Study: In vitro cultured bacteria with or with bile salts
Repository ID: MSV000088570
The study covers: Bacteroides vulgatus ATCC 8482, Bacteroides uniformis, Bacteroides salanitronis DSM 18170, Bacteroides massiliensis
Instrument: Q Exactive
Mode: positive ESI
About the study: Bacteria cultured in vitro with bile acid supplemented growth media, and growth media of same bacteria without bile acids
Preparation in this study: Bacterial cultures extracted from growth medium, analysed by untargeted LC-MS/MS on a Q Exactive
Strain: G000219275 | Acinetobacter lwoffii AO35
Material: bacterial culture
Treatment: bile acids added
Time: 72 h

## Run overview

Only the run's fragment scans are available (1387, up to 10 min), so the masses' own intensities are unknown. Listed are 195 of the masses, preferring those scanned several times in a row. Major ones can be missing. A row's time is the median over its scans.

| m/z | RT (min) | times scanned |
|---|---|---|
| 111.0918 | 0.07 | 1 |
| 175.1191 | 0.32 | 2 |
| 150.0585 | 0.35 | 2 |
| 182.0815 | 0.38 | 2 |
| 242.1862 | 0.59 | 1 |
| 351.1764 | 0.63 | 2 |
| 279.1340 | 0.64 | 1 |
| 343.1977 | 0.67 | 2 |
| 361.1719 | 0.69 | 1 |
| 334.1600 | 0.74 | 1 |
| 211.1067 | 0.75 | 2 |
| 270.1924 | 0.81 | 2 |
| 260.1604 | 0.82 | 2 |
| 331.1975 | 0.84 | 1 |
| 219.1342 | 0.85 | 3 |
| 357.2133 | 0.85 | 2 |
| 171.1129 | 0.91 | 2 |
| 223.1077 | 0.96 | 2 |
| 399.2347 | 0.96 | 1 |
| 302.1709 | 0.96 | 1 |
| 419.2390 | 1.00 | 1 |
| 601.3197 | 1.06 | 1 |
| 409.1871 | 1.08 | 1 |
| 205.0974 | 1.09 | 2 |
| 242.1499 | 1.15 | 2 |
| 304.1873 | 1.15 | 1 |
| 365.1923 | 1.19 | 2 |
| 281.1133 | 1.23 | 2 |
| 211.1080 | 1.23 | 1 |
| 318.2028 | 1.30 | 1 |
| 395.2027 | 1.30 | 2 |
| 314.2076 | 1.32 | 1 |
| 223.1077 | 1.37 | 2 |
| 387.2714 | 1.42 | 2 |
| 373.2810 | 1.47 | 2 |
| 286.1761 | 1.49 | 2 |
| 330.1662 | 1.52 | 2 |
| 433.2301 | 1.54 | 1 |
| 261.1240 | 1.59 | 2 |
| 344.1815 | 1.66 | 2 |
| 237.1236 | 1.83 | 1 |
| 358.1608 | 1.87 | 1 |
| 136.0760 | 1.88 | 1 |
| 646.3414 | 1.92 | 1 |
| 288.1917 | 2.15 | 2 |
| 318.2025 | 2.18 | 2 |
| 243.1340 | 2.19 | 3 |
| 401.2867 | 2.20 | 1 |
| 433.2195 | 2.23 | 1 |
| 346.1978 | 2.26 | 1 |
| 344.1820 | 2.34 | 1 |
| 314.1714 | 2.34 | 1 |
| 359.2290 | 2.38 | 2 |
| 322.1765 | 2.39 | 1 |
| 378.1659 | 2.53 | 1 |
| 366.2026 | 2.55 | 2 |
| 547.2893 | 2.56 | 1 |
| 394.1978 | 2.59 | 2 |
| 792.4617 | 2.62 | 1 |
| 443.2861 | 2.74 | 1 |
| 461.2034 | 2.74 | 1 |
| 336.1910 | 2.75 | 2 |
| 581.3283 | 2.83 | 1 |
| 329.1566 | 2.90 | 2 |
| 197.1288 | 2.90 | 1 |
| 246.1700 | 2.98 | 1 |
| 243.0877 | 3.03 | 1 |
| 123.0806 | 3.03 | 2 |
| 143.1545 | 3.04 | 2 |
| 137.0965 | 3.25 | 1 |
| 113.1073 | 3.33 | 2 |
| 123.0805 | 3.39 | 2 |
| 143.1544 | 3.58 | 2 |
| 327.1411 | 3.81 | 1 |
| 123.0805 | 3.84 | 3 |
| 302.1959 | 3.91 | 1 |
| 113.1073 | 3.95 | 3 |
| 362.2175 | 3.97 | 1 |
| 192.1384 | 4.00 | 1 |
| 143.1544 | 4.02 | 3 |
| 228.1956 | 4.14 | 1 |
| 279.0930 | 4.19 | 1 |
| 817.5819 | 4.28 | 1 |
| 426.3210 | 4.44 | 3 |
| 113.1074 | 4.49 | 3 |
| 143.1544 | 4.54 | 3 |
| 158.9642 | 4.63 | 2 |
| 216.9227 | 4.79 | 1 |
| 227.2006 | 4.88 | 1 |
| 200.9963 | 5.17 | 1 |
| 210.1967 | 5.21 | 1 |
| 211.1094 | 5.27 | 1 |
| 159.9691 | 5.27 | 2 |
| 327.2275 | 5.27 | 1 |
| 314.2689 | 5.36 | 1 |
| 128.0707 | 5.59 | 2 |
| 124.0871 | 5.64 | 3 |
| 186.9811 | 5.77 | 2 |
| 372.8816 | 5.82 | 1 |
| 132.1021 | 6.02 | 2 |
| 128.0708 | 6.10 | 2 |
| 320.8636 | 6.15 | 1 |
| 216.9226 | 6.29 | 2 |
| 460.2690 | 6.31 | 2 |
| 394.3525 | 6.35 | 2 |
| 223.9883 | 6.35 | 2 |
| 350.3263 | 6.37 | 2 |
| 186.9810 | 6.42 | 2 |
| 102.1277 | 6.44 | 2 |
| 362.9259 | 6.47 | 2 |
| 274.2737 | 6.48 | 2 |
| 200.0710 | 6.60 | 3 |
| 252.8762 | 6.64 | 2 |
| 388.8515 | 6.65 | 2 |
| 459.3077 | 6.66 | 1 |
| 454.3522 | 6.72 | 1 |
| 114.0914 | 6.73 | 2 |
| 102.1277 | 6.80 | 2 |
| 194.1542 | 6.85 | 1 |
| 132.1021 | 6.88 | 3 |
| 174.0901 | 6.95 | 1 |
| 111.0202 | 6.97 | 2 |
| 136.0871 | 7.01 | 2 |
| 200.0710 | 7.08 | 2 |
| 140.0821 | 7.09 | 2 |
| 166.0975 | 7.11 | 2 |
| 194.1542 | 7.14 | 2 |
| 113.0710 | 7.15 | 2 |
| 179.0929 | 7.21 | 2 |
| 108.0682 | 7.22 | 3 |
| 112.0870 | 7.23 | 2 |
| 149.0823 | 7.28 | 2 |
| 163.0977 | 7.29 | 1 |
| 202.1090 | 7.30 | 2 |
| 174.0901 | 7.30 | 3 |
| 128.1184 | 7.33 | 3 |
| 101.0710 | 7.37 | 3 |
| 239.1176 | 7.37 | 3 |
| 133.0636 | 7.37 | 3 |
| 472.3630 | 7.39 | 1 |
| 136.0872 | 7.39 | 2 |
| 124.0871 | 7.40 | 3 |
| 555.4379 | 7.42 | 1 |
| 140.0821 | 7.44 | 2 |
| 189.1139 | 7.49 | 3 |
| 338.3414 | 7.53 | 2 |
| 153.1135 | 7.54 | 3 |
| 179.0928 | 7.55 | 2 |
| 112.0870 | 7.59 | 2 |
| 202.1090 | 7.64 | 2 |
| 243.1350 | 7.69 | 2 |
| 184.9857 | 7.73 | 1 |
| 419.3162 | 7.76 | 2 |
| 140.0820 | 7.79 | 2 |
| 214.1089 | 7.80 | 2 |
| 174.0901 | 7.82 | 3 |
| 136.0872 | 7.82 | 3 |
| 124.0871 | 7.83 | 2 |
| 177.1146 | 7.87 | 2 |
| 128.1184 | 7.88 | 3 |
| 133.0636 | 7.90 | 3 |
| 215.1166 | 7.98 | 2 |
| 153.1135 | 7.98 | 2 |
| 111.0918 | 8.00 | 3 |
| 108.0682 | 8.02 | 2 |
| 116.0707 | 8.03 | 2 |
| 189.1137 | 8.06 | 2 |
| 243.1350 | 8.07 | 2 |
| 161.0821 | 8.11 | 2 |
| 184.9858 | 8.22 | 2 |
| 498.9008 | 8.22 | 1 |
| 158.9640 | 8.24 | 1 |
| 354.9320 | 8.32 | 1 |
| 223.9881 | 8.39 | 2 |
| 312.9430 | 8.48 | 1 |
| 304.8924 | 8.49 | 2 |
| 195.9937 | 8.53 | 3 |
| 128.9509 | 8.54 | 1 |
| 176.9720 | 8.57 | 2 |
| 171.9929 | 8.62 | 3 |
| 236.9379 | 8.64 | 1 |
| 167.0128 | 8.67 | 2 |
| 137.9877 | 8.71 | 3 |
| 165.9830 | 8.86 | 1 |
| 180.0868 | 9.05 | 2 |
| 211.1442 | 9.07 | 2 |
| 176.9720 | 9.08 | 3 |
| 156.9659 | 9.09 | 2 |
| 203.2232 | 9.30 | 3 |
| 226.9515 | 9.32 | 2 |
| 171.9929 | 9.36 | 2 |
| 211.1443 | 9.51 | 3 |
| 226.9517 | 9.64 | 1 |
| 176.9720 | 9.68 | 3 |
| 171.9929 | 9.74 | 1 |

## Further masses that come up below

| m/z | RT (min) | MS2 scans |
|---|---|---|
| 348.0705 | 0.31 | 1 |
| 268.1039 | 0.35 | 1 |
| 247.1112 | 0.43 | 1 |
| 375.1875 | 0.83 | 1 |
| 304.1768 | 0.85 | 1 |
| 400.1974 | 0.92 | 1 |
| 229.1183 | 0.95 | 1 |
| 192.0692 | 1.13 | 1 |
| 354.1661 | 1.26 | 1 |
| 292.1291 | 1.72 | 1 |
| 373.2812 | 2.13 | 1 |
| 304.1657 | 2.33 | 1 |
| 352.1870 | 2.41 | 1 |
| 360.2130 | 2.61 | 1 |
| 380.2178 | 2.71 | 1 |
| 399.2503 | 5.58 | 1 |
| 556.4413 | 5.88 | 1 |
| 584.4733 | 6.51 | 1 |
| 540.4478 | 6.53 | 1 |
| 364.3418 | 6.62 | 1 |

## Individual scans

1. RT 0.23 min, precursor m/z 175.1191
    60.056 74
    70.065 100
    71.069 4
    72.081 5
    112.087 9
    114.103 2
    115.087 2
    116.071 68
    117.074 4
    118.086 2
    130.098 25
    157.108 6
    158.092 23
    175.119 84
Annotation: C6H14N4O2, seen as [M+H]+. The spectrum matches Arginine, N=C(N)NCCCC(N)C(=O)O (MSI level 2). Compound class: Carboxylic acids and derivatives.
Peak formulas, by exact mass: 70.065 C4H8N+; 72.081 C4H10N+; 112.087 C5H10N3+ (loss of CH5NO2); 114.103 C5H12N3+ (loss of CH3NO2); 115.087 C5H11N2O+ (loss of CH4N2O); 116.071 C5H10NO2+ (piece *CCCC(N)C(=O)O); 130.098 C5H12N3O+ (loss of CH3NO); 157.108 C6H13N4O+ (loss of H2O); 158.092 C6H12N3O2+ (loss of NH3); 175.119 C6H15N4O2+ (precursor)

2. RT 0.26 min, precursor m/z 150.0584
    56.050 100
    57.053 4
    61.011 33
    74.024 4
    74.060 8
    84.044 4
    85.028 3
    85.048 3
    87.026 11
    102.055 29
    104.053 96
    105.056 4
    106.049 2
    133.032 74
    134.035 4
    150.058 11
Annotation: Level 2: Methionine | C5H11NO2S | [M+H]+ | CSCCC(N)C(=O)O.
Peak formulas, by exact mass: 56.050 C3H6N+ (loss of C2H6O2S); 61.011 C2H5S+ (loss of C3H7NO2); 74.024 C2H4NO2+ (loss of C3H8S); 74.060 C3H8NO+ (loss of C2H4OS); 84.044 C4H6NO+; 85.028 C4H5O2+; 87.026 C4H7S+ (loss of CH5NO2); 102.055 C4H8NO2+ (loss of CH4S); 104.053 C4H10NS+ (loss of CH2O2); 133.032 C5H9O2S+ (loss of NH3); 150.058 C5H12NO2S+ (precursor)

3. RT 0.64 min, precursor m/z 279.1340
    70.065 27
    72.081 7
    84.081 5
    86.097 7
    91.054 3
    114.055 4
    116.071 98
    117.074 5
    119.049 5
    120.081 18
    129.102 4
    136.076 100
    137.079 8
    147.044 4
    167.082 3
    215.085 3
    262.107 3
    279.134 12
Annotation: Level 2: tyrosyl-proline | C14H18N2O4 | [M+H]+ | NC(Cc1ccc(O)cc1)C(=O)N1CCCC1C(=O)O.
Peak formulas, by exact mass: 70.065 C4H8N+ pyrrolinium (proline/pyrrolidine immonium); 72.081 C4H10N+; 84.081 C5H10N+; 86.097 C5H12N+; 91.054 C7H7+ benzyl/tropylium; 114.055 C5H8NO2+ (piece *N1CCCC1C(=O)O); 116.071 C5H10NO2+ (piece *N1CCCC1C(=O)O); 119.049 C8H7O+; 120.081 C8H10N+ phenylalanine immonium; 136.076 C8H10NO+ tyrosine immonium; 147.044 C9H7O2+; 262.107 C14H16NO4+ (loss of NH3); 279.134 C14H19N2O4+ (precursor)

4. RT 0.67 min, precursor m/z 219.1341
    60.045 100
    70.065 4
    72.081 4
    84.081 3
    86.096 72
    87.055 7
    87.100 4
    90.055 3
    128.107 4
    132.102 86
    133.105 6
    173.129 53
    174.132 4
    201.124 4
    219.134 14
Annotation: Putatively Serylleucine (C9H18N2O4, [M+H]+): CC(C)CC(NC(=O)C(N)CO)C(=O)O Isomers are not excluded. Belongs to Carboxylic acids and derivatives.
Peak formulas, by exact mass: 60.045 C2H6NO+; 70.065 C4H8N+; 72.081 C4H10N+; 86.096 C5H12N+; 87.055 C3H7N2O+; 90.055 C3H8NO2+; 128.107 C7H14NO+ (loss of C2H5NO3); 132.102 C6H14NO2+ (loss of C3H5NO2); 173.129 C8H17N2O2+ (loss of CH2O2); 201.124 C9H17N2O3+ (loss of H2O); 219.134 C9H19N2O4+ (precursor)

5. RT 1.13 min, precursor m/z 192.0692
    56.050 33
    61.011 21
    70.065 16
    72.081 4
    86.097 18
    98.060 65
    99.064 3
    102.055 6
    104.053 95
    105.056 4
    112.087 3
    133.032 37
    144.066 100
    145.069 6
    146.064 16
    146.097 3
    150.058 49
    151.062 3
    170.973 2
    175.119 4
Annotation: [M+H]+ of N-acetyl-dl-methionine (C7H13NO3S); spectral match. CC(O)=NC(CCSC)C(=O)O Could also be CCCC(=O)NC(CS)C(=O)O. (Organic acids and derivatives / Carboxylic acids and derivatives).
Peak formulas, by exact mass: 56.050 C3H6N+; 61.011 C2H5S+; 98.060 C5H8NO+ (loss of C2H6O2S); 102.055 C4H8NO2+ (loss of C3H6OS); 104.053 C4H10NS+ (loss of C3H4O3); 133.032 C5H9O2S+ (loss of C2H5NO); 144.066 C6H10NO3+ (loss of CH4S); 146.064 C6H12NOS+ (loss of CH2O2); 150.058 C5H12NO2S+ (loss of C2H2O)

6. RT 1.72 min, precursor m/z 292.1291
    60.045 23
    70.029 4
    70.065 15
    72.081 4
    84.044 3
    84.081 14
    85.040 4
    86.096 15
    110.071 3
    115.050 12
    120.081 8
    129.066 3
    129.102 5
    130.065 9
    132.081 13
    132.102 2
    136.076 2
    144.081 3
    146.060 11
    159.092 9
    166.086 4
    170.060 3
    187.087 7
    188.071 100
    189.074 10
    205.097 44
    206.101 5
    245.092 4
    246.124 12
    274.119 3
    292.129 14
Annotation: [M+H]+ of C14H17N3O4; probably NC(CO)C(=O)NC(Cc1c[nH]c2ccccc12)C(=O)O or a near isomer. Class: Carboxylic acids and derivatives.
Peak formulas, by exact mass: 60.045 C2H6NO+; 70.029 C3H4NO+; 70.065 C4H8N+; 84.081 C5H10N+; 86.096 C5H12N+; 115.050 C4H7N2O2+; 120.081 C8H10N+; 129.102 C6H13N2O+; 130.065 C9H8N+; 132.081 C9H10N+; 146.060 C9H8NO+; 159.092 C10H11N2+; 166.086 C9H12NO2+; 187.087 C11H11N2O+; 188.071 C11H10NO2+; 205.097 C11H13N2O2+ (loss of C3H5NO2); 246.124 C13H16N3O2+ (loss of CH2O2); 292.129 C14H18N3O4+ (precursor)

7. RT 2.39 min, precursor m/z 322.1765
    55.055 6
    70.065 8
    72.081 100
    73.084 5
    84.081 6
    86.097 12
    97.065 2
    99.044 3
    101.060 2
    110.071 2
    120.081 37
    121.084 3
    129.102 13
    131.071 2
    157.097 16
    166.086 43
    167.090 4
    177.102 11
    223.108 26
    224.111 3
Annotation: [M+H]+ of C16H23N3O4; a weak lead is Val-Gly-Phe, CC(C)C(N)C(=O)NCC(=O)NC(Cc1ccccc1)C(=O)O or something close to it.
Peak formulas, by exact mass: 55.055 C4H7+; 70.065 C4H8N+; 72.081 C4H10N+; 84.081 C5H10N+; 86.097 C5H12N+; 120.081 C8H10N+; 129.102 C6H13N2O+; 157.097 C7H13N2O2+; 166.086 C9H12NO2+; 177.102 C10H13N2O+; 223.108 C11H15N2O3+ (loss of C5H9NO)

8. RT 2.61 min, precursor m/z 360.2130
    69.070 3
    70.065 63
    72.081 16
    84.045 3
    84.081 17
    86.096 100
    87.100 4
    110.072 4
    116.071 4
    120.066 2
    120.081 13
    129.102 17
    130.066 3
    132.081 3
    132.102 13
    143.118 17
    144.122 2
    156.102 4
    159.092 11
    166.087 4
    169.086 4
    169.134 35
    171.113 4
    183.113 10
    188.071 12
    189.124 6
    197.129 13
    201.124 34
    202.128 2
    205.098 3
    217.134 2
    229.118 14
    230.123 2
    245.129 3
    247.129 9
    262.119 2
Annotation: [M+H]+ of C16H29N3O6; a weak lead is Leu-Asp-Ile, CCC(C)C(NC(=O)C(CC(=O)O)NC(=O)C(N)CC(C)C)C(=O)O or something close to it.
Peak formulas, by exact mass: 70.065 C4H8N+; 72.081 C4H10N+; 84.081 C5H10N+; 86.096 C5H12N+; 110.072 C5H8N3+; 116.071 C5H10NO2+; 120.081 C8H10N+; 129.102 C6H13N2O+; 132.102 C6H14NO2+; 143.118 C7H15N2O+; 159.092 C10H11N2+; 166.087 C9H12NO2+; 169.134 C9H17N2O+; 183.113 C9H15N2O2+; 188.071 C11H10NO2+; 189.124 C8H17N2O3+; 197.129 C10H17N2O2+; 201.124 C9H17N2O3+; 229.118 C10H17N2O4+; 247.129 C10H19N2O5+

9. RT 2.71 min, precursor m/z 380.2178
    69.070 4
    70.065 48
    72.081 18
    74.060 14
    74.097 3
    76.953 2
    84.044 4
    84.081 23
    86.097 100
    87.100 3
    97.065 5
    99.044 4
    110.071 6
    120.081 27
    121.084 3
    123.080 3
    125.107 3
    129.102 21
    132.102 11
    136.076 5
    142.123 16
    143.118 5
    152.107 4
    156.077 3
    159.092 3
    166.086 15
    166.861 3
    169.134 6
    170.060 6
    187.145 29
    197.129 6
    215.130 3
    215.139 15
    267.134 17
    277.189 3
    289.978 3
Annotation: [M+H]+ of C19H29N3O5; a weak lead is Thr-Ile-Phe, CCC(C)C(NC(=O)C(N)C(C)O)C(=O)NC(Cc1ccccc1)C(=O)O or something close to it. Class: Polypeptides.
Peak formulas, by exact mass: 69.070 C5H9+; 70.065 C4H8N+; 72.081 C4H10N+; 74.060 C3H8NO+; 84.044 C4H6NO+; 84.081 C5H10N+; 86.097 C5H12N+; 97.065 C6H9O+; 99.044 C5H7O2+; 110.071 C5H8N3+; 120.081 C8H10N+; 129.102 C6H13N2O+; 132.102 C6H14NO2+; 136.076 C8H10NO+; 142.123 C8H16NO+; 143.118 C7H15N2O+; 152.107 C9H14NO+; 166.086 C9H12NO2+; 169.134 C9H17N2O+; 170.060 C11H8NO+; 187.145 C9H19N2O2+; 197.129 C10H17N2O2+; 215.139 C10H19N2O3+; 267.134 C13H19N2O4+

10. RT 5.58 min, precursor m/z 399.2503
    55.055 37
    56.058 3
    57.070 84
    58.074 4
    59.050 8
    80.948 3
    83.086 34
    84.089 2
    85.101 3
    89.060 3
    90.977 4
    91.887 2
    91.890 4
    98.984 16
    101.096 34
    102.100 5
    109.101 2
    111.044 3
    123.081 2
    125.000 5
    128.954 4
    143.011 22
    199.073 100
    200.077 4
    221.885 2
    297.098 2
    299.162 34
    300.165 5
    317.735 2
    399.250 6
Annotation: C18H39O7P, seen as [M+H]+; assigned to Tri(butoxyethyl)phosphate, CCCCOCCOP(=O)(OCCOCCCC)OCCOCCCC. Class: Organic phosphoric acids and derivatives.
Peak formulas, by exact mass: 55.055 C4H7+; 57.070 C4H9+ (piece *CCCC); 59.050 C3H7O+; 83.086 C6H11+; 98.984 H4O4P+; 101.096 C6H13O+ (piece *CCOCCCC); 125.000 C2H6O4P+; 143.011 C2H8O5P+; 199.073 C6H16O5P+; 299.162 C12H28O6P+ (piece *OP(=O)(OCCOCCCC)OCCOCCCC); 399.250 C18H40O7P+ (precursor)
Candidates for C18H39O7P [M+H]+, with the chance of each: Tri(butoxyethyl)phosphate, CCCCOCCOP(=O)(OCCOCCCC)OCCOCCCC 0.96; none of these 0.04

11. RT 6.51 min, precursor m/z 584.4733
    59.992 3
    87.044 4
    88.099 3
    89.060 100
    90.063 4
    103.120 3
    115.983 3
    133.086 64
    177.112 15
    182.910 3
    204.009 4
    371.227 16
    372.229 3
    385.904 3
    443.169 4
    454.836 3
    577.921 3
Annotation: [M+NH4]+ of C30H62O9; a weak lead is CCCCCCCCCCCCCCOCCOCCOCCOCCOCCOCCOCCOCCO or something close to it. Class: Organooxygen compounds.
Peak formulas, by exact mass: 87.044 C4H7O2+; 89.060 C4H9O2+; 133.086 C6H13O3+; 177.112 C8H17O4+; 371.227 C16H35O9+

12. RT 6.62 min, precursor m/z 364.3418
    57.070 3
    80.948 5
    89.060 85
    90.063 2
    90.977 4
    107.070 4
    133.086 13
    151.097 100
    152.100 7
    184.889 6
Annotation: [M+NH4]+ of C20H42O4; a weak lead is 2-[2-(2-tetradecoxyethoxy)ethoxy]ethanol, CCCCCCCCCCCCCCOCCOCCOCCO or something close to it. Class: Organooxygen compounds.
Peak formulas, by exact mass: 151.097 C6H15O4+

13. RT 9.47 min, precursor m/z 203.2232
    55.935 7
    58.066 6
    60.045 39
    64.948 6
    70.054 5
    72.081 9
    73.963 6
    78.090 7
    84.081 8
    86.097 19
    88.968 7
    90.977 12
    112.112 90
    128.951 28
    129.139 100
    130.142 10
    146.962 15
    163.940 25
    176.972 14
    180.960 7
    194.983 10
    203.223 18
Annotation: Likely Spermine, NCCCNCCCCNCCCN (C10H26N4, [M+H]+). Much of the strong signal is not assigned to this ion.

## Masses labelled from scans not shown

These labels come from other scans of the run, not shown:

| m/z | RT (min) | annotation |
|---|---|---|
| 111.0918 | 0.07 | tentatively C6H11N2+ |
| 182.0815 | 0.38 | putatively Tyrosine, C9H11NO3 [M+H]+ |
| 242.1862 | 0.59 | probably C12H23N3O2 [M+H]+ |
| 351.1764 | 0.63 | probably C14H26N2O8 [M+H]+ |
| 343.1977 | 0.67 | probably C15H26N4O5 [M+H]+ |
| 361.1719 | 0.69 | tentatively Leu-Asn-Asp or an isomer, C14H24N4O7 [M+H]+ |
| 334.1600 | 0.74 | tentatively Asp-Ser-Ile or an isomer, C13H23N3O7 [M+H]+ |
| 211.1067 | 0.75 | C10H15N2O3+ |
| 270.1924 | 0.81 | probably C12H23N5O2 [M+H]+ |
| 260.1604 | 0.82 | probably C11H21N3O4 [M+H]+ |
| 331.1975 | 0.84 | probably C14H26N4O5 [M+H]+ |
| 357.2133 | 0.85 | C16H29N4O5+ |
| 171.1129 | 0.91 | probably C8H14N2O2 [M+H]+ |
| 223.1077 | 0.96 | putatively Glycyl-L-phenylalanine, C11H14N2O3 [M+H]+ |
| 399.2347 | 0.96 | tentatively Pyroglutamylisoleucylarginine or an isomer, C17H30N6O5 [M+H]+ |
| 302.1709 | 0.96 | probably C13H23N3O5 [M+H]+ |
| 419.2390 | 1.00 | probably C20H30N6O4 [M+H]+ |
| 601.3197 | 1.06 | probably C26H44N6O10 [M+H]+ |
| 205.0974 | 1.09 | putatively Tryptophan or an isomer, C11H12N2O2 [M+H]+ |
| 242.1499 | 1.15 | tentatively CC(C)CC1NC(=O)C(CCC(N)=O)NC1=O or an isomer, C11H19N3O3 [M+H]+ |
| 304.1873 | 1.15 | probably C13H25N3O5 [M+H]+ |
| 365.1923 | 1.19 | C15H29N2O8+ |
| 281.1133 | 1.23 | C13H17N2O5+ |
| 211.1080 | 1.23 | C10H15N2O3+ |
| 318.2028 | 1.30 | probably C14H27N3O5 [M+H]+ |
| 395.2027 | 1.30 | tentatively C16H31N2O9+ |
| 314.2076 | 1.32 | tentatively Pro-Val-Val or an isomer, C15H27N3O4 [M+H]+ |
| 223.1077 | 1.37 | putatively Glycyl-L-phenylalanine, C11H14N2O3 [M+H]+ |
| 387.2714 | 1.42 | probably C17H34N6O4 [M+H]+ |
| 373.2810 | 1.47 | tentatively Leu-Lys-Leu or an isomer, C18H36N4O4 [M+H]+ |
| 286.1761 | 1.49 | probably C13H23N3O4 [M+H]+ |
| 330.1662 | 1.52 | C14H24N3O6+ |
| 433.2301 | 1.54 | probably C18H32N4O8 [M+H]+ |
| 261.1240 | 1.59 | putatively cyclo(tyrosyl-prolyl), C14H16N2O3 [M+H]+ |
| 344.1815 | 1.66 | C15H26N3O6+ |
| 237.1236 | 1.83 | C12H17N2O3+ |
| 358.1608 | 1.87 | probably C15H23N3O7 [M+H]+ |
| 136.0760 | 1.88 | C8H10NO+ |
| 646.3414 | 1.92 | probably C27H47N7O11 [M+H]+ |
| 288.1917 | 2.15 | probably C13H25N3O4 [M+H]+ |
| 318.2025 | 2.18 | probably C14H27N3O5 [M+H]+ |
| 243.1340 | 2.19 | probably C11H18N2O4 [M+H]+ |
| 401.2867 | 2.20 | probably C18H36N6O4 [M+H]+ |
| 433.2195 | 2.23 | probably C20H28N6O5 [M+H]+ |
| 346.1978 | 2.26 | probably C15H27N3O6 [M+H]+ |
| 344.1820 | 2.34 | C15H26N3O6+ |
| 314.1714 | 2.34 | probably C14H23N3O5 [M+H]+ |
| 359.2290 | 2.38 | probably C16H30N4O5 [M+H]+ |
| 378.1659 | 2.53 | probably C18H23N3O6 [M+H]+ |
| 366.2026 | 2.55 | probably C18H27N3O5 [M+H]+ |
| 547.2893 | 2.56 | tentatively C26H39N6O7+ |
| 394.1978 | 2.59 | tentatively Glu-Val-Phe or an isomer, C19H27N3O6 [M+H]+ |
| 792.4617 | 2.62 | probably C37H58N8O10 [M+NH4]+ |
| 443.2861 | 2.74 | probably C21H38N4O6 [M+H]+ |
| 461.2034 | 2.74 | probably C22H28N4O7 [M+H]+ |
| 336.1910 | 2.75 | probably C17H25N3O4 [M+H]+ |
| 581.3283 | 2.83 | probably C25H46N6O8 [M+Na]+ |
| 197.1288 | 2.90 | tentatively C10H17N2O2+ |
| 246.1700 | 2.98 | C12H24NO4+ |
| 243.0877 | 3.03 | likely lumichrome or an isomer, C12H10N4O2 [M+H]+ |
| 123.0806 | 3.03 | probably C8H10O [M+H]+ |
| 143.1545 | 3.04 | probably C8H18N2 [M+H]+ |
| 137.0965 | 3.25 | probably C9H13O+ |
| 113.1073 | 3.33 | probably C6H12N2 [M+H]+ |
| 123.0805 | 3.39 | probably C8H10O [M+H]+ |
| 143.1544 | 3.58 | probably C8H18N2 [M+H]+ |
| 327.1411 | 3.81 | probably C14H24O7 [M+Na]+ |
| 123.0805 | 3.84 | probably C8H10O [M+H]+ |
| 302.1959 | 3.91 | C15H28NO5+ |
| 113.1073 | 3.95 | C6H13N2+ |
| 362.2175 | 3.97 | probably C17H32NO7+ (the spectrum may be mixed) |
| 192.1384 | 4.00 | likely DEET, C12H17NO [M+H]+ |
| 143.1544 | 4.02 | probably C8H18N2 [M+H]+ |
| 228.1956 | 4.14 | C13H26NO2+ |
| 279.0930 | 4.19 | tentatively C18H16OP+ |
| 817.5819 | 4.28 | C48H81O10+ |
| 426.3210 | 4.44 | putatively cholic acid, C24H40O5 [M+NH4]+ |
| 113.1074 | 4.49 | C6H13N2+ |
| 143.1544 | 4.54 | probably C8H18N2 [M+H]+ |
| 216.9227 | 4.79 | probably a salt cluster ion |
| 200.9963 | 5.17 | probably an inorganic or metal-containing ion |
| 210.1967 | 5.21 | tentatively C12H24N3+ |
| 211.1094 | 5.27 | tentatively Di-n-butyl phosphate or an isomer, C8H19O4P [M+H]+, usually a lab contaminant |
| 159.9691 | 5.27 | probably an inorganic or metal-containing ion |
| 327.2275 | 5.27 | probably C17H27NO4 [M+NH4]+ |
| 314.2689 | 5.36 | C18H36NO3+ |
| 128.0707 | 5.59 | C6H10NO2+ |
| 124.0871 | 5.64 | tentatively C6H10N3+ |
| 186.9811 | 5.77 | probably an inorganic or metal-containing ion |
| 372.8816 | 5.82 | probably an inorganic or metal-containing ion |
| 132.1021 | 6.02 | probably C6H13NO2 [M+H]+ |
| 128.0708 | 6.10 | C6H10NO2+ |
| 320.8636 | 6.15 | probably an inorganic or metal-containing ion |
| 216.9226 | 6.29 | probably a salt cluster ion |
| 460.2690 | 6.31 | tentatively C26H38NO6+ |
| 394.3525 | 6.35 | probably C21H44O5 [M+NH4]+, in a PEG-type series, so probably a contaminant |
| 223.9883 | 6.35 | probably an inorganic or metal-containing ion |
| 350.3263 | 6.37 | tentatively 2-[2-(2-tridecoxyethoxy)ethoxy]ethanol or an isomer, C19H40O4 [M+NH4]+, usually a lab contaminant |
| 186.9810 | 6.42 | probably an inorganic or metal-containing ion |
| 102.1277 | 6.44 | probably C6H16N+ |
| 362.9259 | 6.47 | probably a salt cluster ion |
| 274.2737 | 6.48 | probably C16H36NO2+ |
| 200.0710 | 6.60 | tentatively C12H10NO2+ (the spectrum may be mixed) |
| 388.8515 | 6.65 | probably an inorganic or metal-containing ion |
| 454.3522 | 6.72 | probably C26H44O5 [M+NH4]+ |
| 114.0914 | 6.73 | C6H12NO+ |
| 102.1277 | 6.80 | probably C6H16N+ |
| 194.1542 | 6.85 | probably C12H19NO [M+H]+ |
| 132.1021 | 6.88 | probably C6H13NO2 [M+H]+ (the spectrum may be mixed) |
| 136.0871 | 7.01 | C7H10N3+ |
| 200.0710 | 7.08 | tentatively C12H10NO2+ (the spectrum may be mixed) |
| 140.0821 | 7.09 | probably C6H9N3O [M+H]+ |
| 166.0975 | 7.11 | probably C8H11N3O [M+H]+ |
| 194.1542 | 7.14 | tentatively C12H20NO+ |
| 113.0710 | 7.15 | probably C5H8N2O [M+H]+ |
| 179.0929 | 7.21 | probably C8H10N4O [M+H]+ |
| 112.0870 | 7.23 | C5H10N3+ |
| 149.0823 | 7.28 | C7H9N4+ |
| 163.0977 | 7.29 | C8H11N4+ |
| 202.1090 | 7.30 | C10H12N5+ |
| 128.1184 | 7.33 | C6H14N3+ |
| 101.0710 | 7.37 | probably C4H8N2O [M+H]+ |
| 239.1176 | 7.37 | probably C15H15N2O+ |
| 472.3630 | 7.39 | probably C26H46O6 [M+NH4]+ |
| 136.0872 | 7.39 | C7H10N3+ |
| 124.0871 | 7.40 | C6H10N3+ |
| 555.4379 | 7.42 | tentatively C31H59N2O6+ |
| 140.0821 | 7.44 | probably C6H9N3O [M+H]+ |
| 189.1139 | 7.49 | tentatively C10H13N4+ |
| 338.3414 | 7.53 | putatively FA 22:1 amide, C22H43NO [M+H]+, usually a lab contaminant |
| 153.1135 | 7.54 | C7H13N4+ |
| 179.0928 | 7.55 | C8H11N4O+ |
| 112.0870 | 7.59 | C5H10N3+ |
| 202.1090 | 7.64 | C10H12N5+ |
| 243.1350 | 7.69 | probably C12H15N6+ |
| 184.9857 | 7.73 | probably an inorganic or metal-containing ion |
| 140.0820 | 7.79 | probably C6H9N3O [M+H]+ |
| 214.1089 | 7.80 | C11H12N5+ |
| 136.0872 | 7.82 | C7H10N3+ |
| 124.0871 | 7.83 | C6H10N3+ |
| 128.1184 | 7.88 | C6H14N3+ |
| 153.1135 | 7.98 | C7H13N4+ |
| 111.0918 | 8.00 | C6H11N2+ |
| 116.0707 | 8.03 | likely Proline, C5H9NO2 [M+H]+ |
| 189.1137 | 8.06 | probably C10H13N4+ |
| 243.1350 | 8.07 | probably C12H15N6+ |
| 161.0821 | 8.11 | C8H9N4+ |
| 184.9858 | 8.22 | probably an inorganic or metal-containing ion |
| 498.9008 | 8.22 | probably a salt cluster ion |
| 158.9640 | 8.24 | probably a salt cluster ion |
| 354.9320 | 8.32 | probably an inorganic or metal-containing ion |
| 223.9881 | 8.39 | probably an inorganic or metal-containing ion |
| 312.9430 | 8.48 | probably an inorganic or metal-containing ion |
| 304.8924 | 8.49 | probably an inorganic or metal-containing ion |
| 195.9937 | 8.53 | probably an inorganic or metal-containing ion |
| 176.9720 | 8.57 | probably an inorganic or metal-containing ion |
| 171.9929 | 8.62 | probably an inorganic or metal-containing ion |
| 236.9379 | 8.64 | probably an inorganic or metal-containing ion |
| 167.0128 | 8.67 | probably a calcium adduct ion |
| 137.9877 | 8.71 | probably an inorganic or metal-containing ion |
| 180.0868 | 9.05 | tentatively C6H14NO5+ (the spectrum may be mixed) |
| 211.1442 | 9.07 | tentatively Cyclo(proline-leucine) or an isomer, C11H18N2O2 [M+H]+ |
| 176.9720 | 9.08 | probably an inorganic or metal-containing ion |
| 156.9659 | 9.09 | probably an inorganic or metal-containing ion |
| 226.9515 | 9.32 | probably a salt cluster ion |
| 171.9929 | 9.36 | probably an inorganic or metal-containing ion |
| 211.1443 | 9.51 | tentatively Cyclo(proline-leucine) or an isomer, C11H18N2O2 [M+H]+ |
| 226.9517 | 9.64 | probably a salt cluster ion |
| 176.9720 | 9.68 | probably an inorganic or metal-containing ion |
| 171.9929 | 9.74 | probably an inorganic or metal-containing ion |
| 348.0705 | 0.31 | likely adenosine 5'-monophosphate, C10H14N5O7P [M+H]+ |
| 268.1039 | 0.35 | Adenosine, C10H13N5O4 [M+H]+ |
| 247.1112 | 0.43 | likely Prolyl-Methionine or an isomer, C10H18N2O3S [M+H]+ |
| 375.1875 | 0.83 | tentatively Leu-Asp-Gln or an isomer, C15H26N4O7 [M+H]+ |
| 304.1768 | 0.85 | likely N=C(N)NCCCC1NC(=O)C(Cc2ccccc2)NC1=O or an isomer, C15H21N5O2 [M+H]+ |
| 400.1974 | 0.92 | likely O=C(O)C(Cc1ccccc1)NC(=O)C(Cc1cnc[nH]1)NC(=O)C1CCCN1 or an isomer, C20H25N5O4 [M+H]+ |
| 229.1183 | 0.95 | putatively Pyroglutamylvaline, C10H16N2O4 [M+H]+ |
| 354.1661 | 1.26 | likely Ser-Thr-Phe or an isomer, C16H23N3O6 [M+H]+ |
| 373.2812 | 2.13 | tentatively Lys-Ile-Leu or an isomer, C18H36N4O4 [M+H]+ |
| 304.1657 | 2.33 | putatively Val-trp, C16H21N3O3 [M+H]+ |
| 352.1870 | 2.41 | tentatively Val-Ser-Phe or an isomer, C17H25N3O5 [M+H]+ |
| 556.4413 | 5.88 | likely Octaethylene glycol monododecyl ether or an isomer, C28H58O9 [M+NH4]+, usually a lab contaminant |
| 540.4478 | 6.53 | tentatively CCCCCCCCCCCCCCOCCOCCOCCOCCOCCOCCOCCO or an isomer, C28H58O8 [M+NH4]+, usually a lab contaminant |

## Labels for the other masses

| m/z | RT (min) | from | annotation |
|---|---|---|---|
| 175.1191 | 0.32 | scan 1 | putatively Arginine, C6H14N4O2 [M+H]+ |
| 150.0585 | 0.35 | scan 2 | putatively Methionine, C5H11NO2S [M+H]+ |
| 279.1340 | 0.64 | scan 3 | putatively tyrosyl-proline, C14H18N2O4 [M+H]+ |
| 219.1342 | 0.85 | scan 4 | putatively Serylleucine or an isomer, C9H18N2O4 [M+H]+ |
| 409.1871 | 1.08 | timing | probably [2M+H]+ of the molecule that gives 205.0974 (putatively Tryptophan or an isomer) |
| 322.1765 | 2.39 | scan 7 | tentatively Val-Gly-Phe or an isomer, C16H23N3O4 [M+H]+ |
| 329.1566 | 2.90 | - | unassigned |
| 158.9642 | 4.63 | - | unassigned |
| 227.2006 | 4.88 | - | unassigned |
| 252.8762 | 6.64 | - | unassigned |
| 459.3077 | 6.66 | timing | probably [M+Na]+ of the molecule that gives 454.3522 (C26H44O5) |
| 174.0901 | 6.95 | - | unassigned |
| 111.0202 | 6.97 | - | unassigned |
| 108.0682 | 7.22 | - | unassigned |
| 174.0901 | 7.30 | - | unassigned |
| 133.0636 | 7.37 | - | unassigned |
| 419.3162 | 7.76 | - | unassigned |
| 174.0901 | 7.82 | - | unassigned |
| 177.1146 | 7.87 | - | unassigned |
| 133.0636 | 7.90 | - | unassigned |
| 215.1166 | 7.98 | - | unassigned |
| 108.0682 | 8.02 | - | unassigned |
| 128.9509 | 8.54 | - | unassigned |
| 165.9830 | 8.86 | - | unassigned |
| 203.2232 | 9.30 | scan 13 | likely Spermine, C10H26N4 [M+H]+ (the spectrum may be mixed) |
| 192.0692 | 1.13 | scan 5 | putatively N-acetyl-dl-methionine or an isomer, C7H13NO3S [M+H]+ |
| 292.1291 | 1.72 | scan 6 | likely NC(CO)C(=O)NC(Cc1c[nH]c2ccccc12)C(=O)O or an isomer, C14H17N3O4 [M+H]+ |
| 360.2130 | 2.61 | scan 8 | tentatively Leu-Asp-Ile or an isomer, C16H29N3O6 [M+H]+ |
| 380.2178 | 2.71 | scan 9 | tentatively Thr-Ile-Phe or an isomer, C19H29N3O5 [M+H]+ |
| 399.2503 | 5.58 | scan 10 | Tri(butoxyethyl)phosphate, C18H39O7P [M+H]+, usually a lab contaminant |
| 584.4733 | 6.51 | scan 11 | tentatively CCCCCCCCCCCCCCOCCOCCOCCOCCOCCOCCOCCOCCO or an isomer, C30H62O9 [M+NH4]+, usually a lab contaminant |
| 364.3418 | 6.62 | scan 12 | tentatively 2-[2-(2-tetradecoxyethoxy)ethoxy]ethanol or an isomer, C20H42O4 [M+NH4]+, usually a lab contaminant |

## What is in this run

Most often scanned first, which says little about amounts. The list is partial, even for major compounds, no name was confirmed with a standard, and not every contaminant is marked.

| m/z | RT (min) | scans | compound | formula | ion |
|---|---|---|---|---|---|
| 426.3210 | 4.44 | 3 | putatively cholic acid | C24H40O5 | [M+NH4]+ |
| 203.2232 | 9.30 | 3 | likely Spermine (the spectrum may be mixed) | C10H26N4 | [M+H]+ |
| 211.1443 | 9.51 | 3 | tentatively Cyclo(proline-leucine) or an isomer | C11H18N2O2 | [M+H]+ |
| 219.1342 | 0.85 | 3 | putatively Serylleucine or an isomer | C9H18N2O4 | [M+H]+ |
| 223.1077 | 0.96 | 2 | putatively Glycyl-L-phenylalanine | C11H14N2O3 | [M+H]+ |
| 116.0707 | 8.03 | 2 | likely Proline | C5H9NO2 | [M+H]+ |
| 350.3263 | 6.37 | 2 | tentatively 2-[2-(2-tridecoxyethoxy)ethoxy]ethanol or an isomer, usually a lab contaminant | C19H40O4 | [M+NH4]+ |
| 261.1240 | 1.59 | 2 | putatively cyclo(tyrosyl-prolyl) | C14H16N2O3 | [M+H]+ |
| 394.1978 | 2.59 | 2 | tentatively Glu-Val-Phe or an isomer | C19H27N3O6 | [M+H]+ |
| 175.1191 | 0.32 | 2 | putatively Arginine | C6H14N4O2 | [M+H]+ |
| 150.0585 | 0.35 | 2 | putatively Methionine | C5H11NO2S | [M+H]+ |
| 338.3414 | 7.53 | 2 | putatively FA 22:1 amide, usually a lab contaminant | C22H43NO | [M+H]+ |
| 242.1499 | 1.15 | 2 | tentatively CC(C)CC1NC(=O)C(CCC(N)=O)NC1=O or an isomer | C11H19N3O3 | [M+H]+ |
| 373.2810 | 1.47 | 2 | tentatively Leu-Lys-Leu or an isomer | C18H36N4O4 | [M+H]+ |
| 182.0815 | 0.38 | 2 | putatively Tyrosine | C9H11NO3 | [M+H]+ |
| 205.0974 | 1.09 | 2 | putatively Tryptophan or an isomer | C11H12N2O2 | [M+H]+ |
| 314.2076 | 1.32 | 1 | tentatively Pro-Val-Val or an isomer | C15H27N3O4 | [M+H]+ |
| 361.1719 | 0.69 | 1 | tentatively Leu-Asn-Asp or an isomer | C14H24N4O7 | [M+H]+ |
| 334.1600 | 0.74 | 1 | tentatively Asp-Ser-Ile or an isomer | C13H23N3O7 | [M+H]+ |
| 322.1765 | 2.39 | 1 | tentatively Val-Gly-Phe or an isomer | C16H23N3O4 | [M+H]+ |
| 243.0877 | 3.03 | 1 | likely lumichrome or an isomer | C12H10N4O2 | [M+H]+ |
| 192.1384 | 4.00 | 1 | likely DEET | C12H17NO | [M+H]+ |
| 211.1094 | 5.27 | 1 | tentatively Di-n-butyl phosphate or an isomer, usually a lab contaminant | C8H19O4P | [M+H]+ |
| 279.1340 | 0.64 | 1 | putatively tyrosyl-proline | C14H18N2O4 | [M+H]+ |
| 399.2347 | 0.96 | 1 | tentatively Pyroglutamylisoleucylarginine or an isomer | C17H30N6O5 | [M+H]+ |
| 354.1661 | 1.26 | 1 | likely Ser-Thr-Phe or an isomer | C16H23N3O6 | [M+H]+ |
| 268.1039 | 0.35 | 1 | Adenosine | C10H13N5O4 | [M+H]+ |
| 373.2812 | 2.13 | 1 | tentatively Lys-Ile-Leu or an isomer | C18H36N4O4 | [M+H]+ |
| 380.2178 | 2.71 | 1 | tentatively Thr-Ile-Phe or an isomer | C19H29N3O5 | [M+H]+ |
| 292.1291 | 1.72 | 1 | likely NC(CO)C(=O)NC(Cc1c[nH]c2ccccc12)C(=O)O or an isomer | C14H17N3O4 | [M+H]+ |
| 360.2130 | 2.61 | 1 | tentatively Leu-Asp-Ile or an isomer | C16H29N3O6 | [M+H]+ |
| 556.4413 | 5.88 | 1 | likely Octaethylene glycol monododecyl ether or an isomer, usually a lab contaminant | C28H58O9 | [M+NH4]+ |
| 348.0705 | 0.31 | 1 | likely adenosine 5'-monophosphate | C10H14N5O7P | [M+H]+ |
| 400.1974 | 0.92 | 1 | likely O=C(O)C(Cc1ccccc1)NC(=O)C(Cc1cnc[nH]1)NC(=O)C1CCCN1 or an isomer | C20H25N5O4 | [M+H]+ |
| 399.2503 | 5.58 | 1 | Tri(butoxyethyl)phosphate, usually a lab contaminant | C18H39O7P | [M+H]+ |
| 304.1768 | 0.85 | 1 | likely N=C(N)NCCCC1NC(=O)C(Cc2ccccc2)NC1=O or an isomer | C15H21N5O2 | [M+H]+ |
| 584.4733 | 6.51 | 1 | tentatively CCCCCCCCCCCCCCOCCOCCOCCOCCOCCOCCOCCOCCO or an isomer, usually a lab contaminant | C30H62O9 | [M+NH4]+ |
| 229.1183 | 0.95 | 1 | putatively Pyroglutamylvaline | C10H16N2O4 | [M+H]+ |
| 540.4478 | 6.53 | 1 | tentatively CCCCCCCCCCCCCCOCCOCCOCCOCCOCCOCCOCCO or an isomer, usually a lab contaminant | C28H58O8 | [M+NH4]+ |
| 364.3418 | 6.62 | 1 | tentatively 2-[2-(2-tetradecoxyethoxy)ethoxy]ethanol or an isomer, usually a lab contaminant | C20H42O4 | [M+NH4]+ |
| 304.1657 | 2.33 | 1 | putatively Val-trp | C16H21N3O3 | [M+H]+ |
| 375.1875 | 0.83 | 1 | tentatively Leu-Asp-Gln or an isomer | C15H26N4O7 | [M+H]+ |
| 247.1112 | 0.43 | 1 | likely Prolyl-Methionine or an isomer | C10H18N2O3S | [M+H]+ |
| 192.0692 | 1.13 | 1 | putatively N-acetyl-dl-methionine or an isomer | C7H13NO3S | [M+H]+ |
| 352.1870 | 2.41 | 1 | tentatively Val-Ser-Phe or an isomer | C17H25N3O5 | [M+H]+ |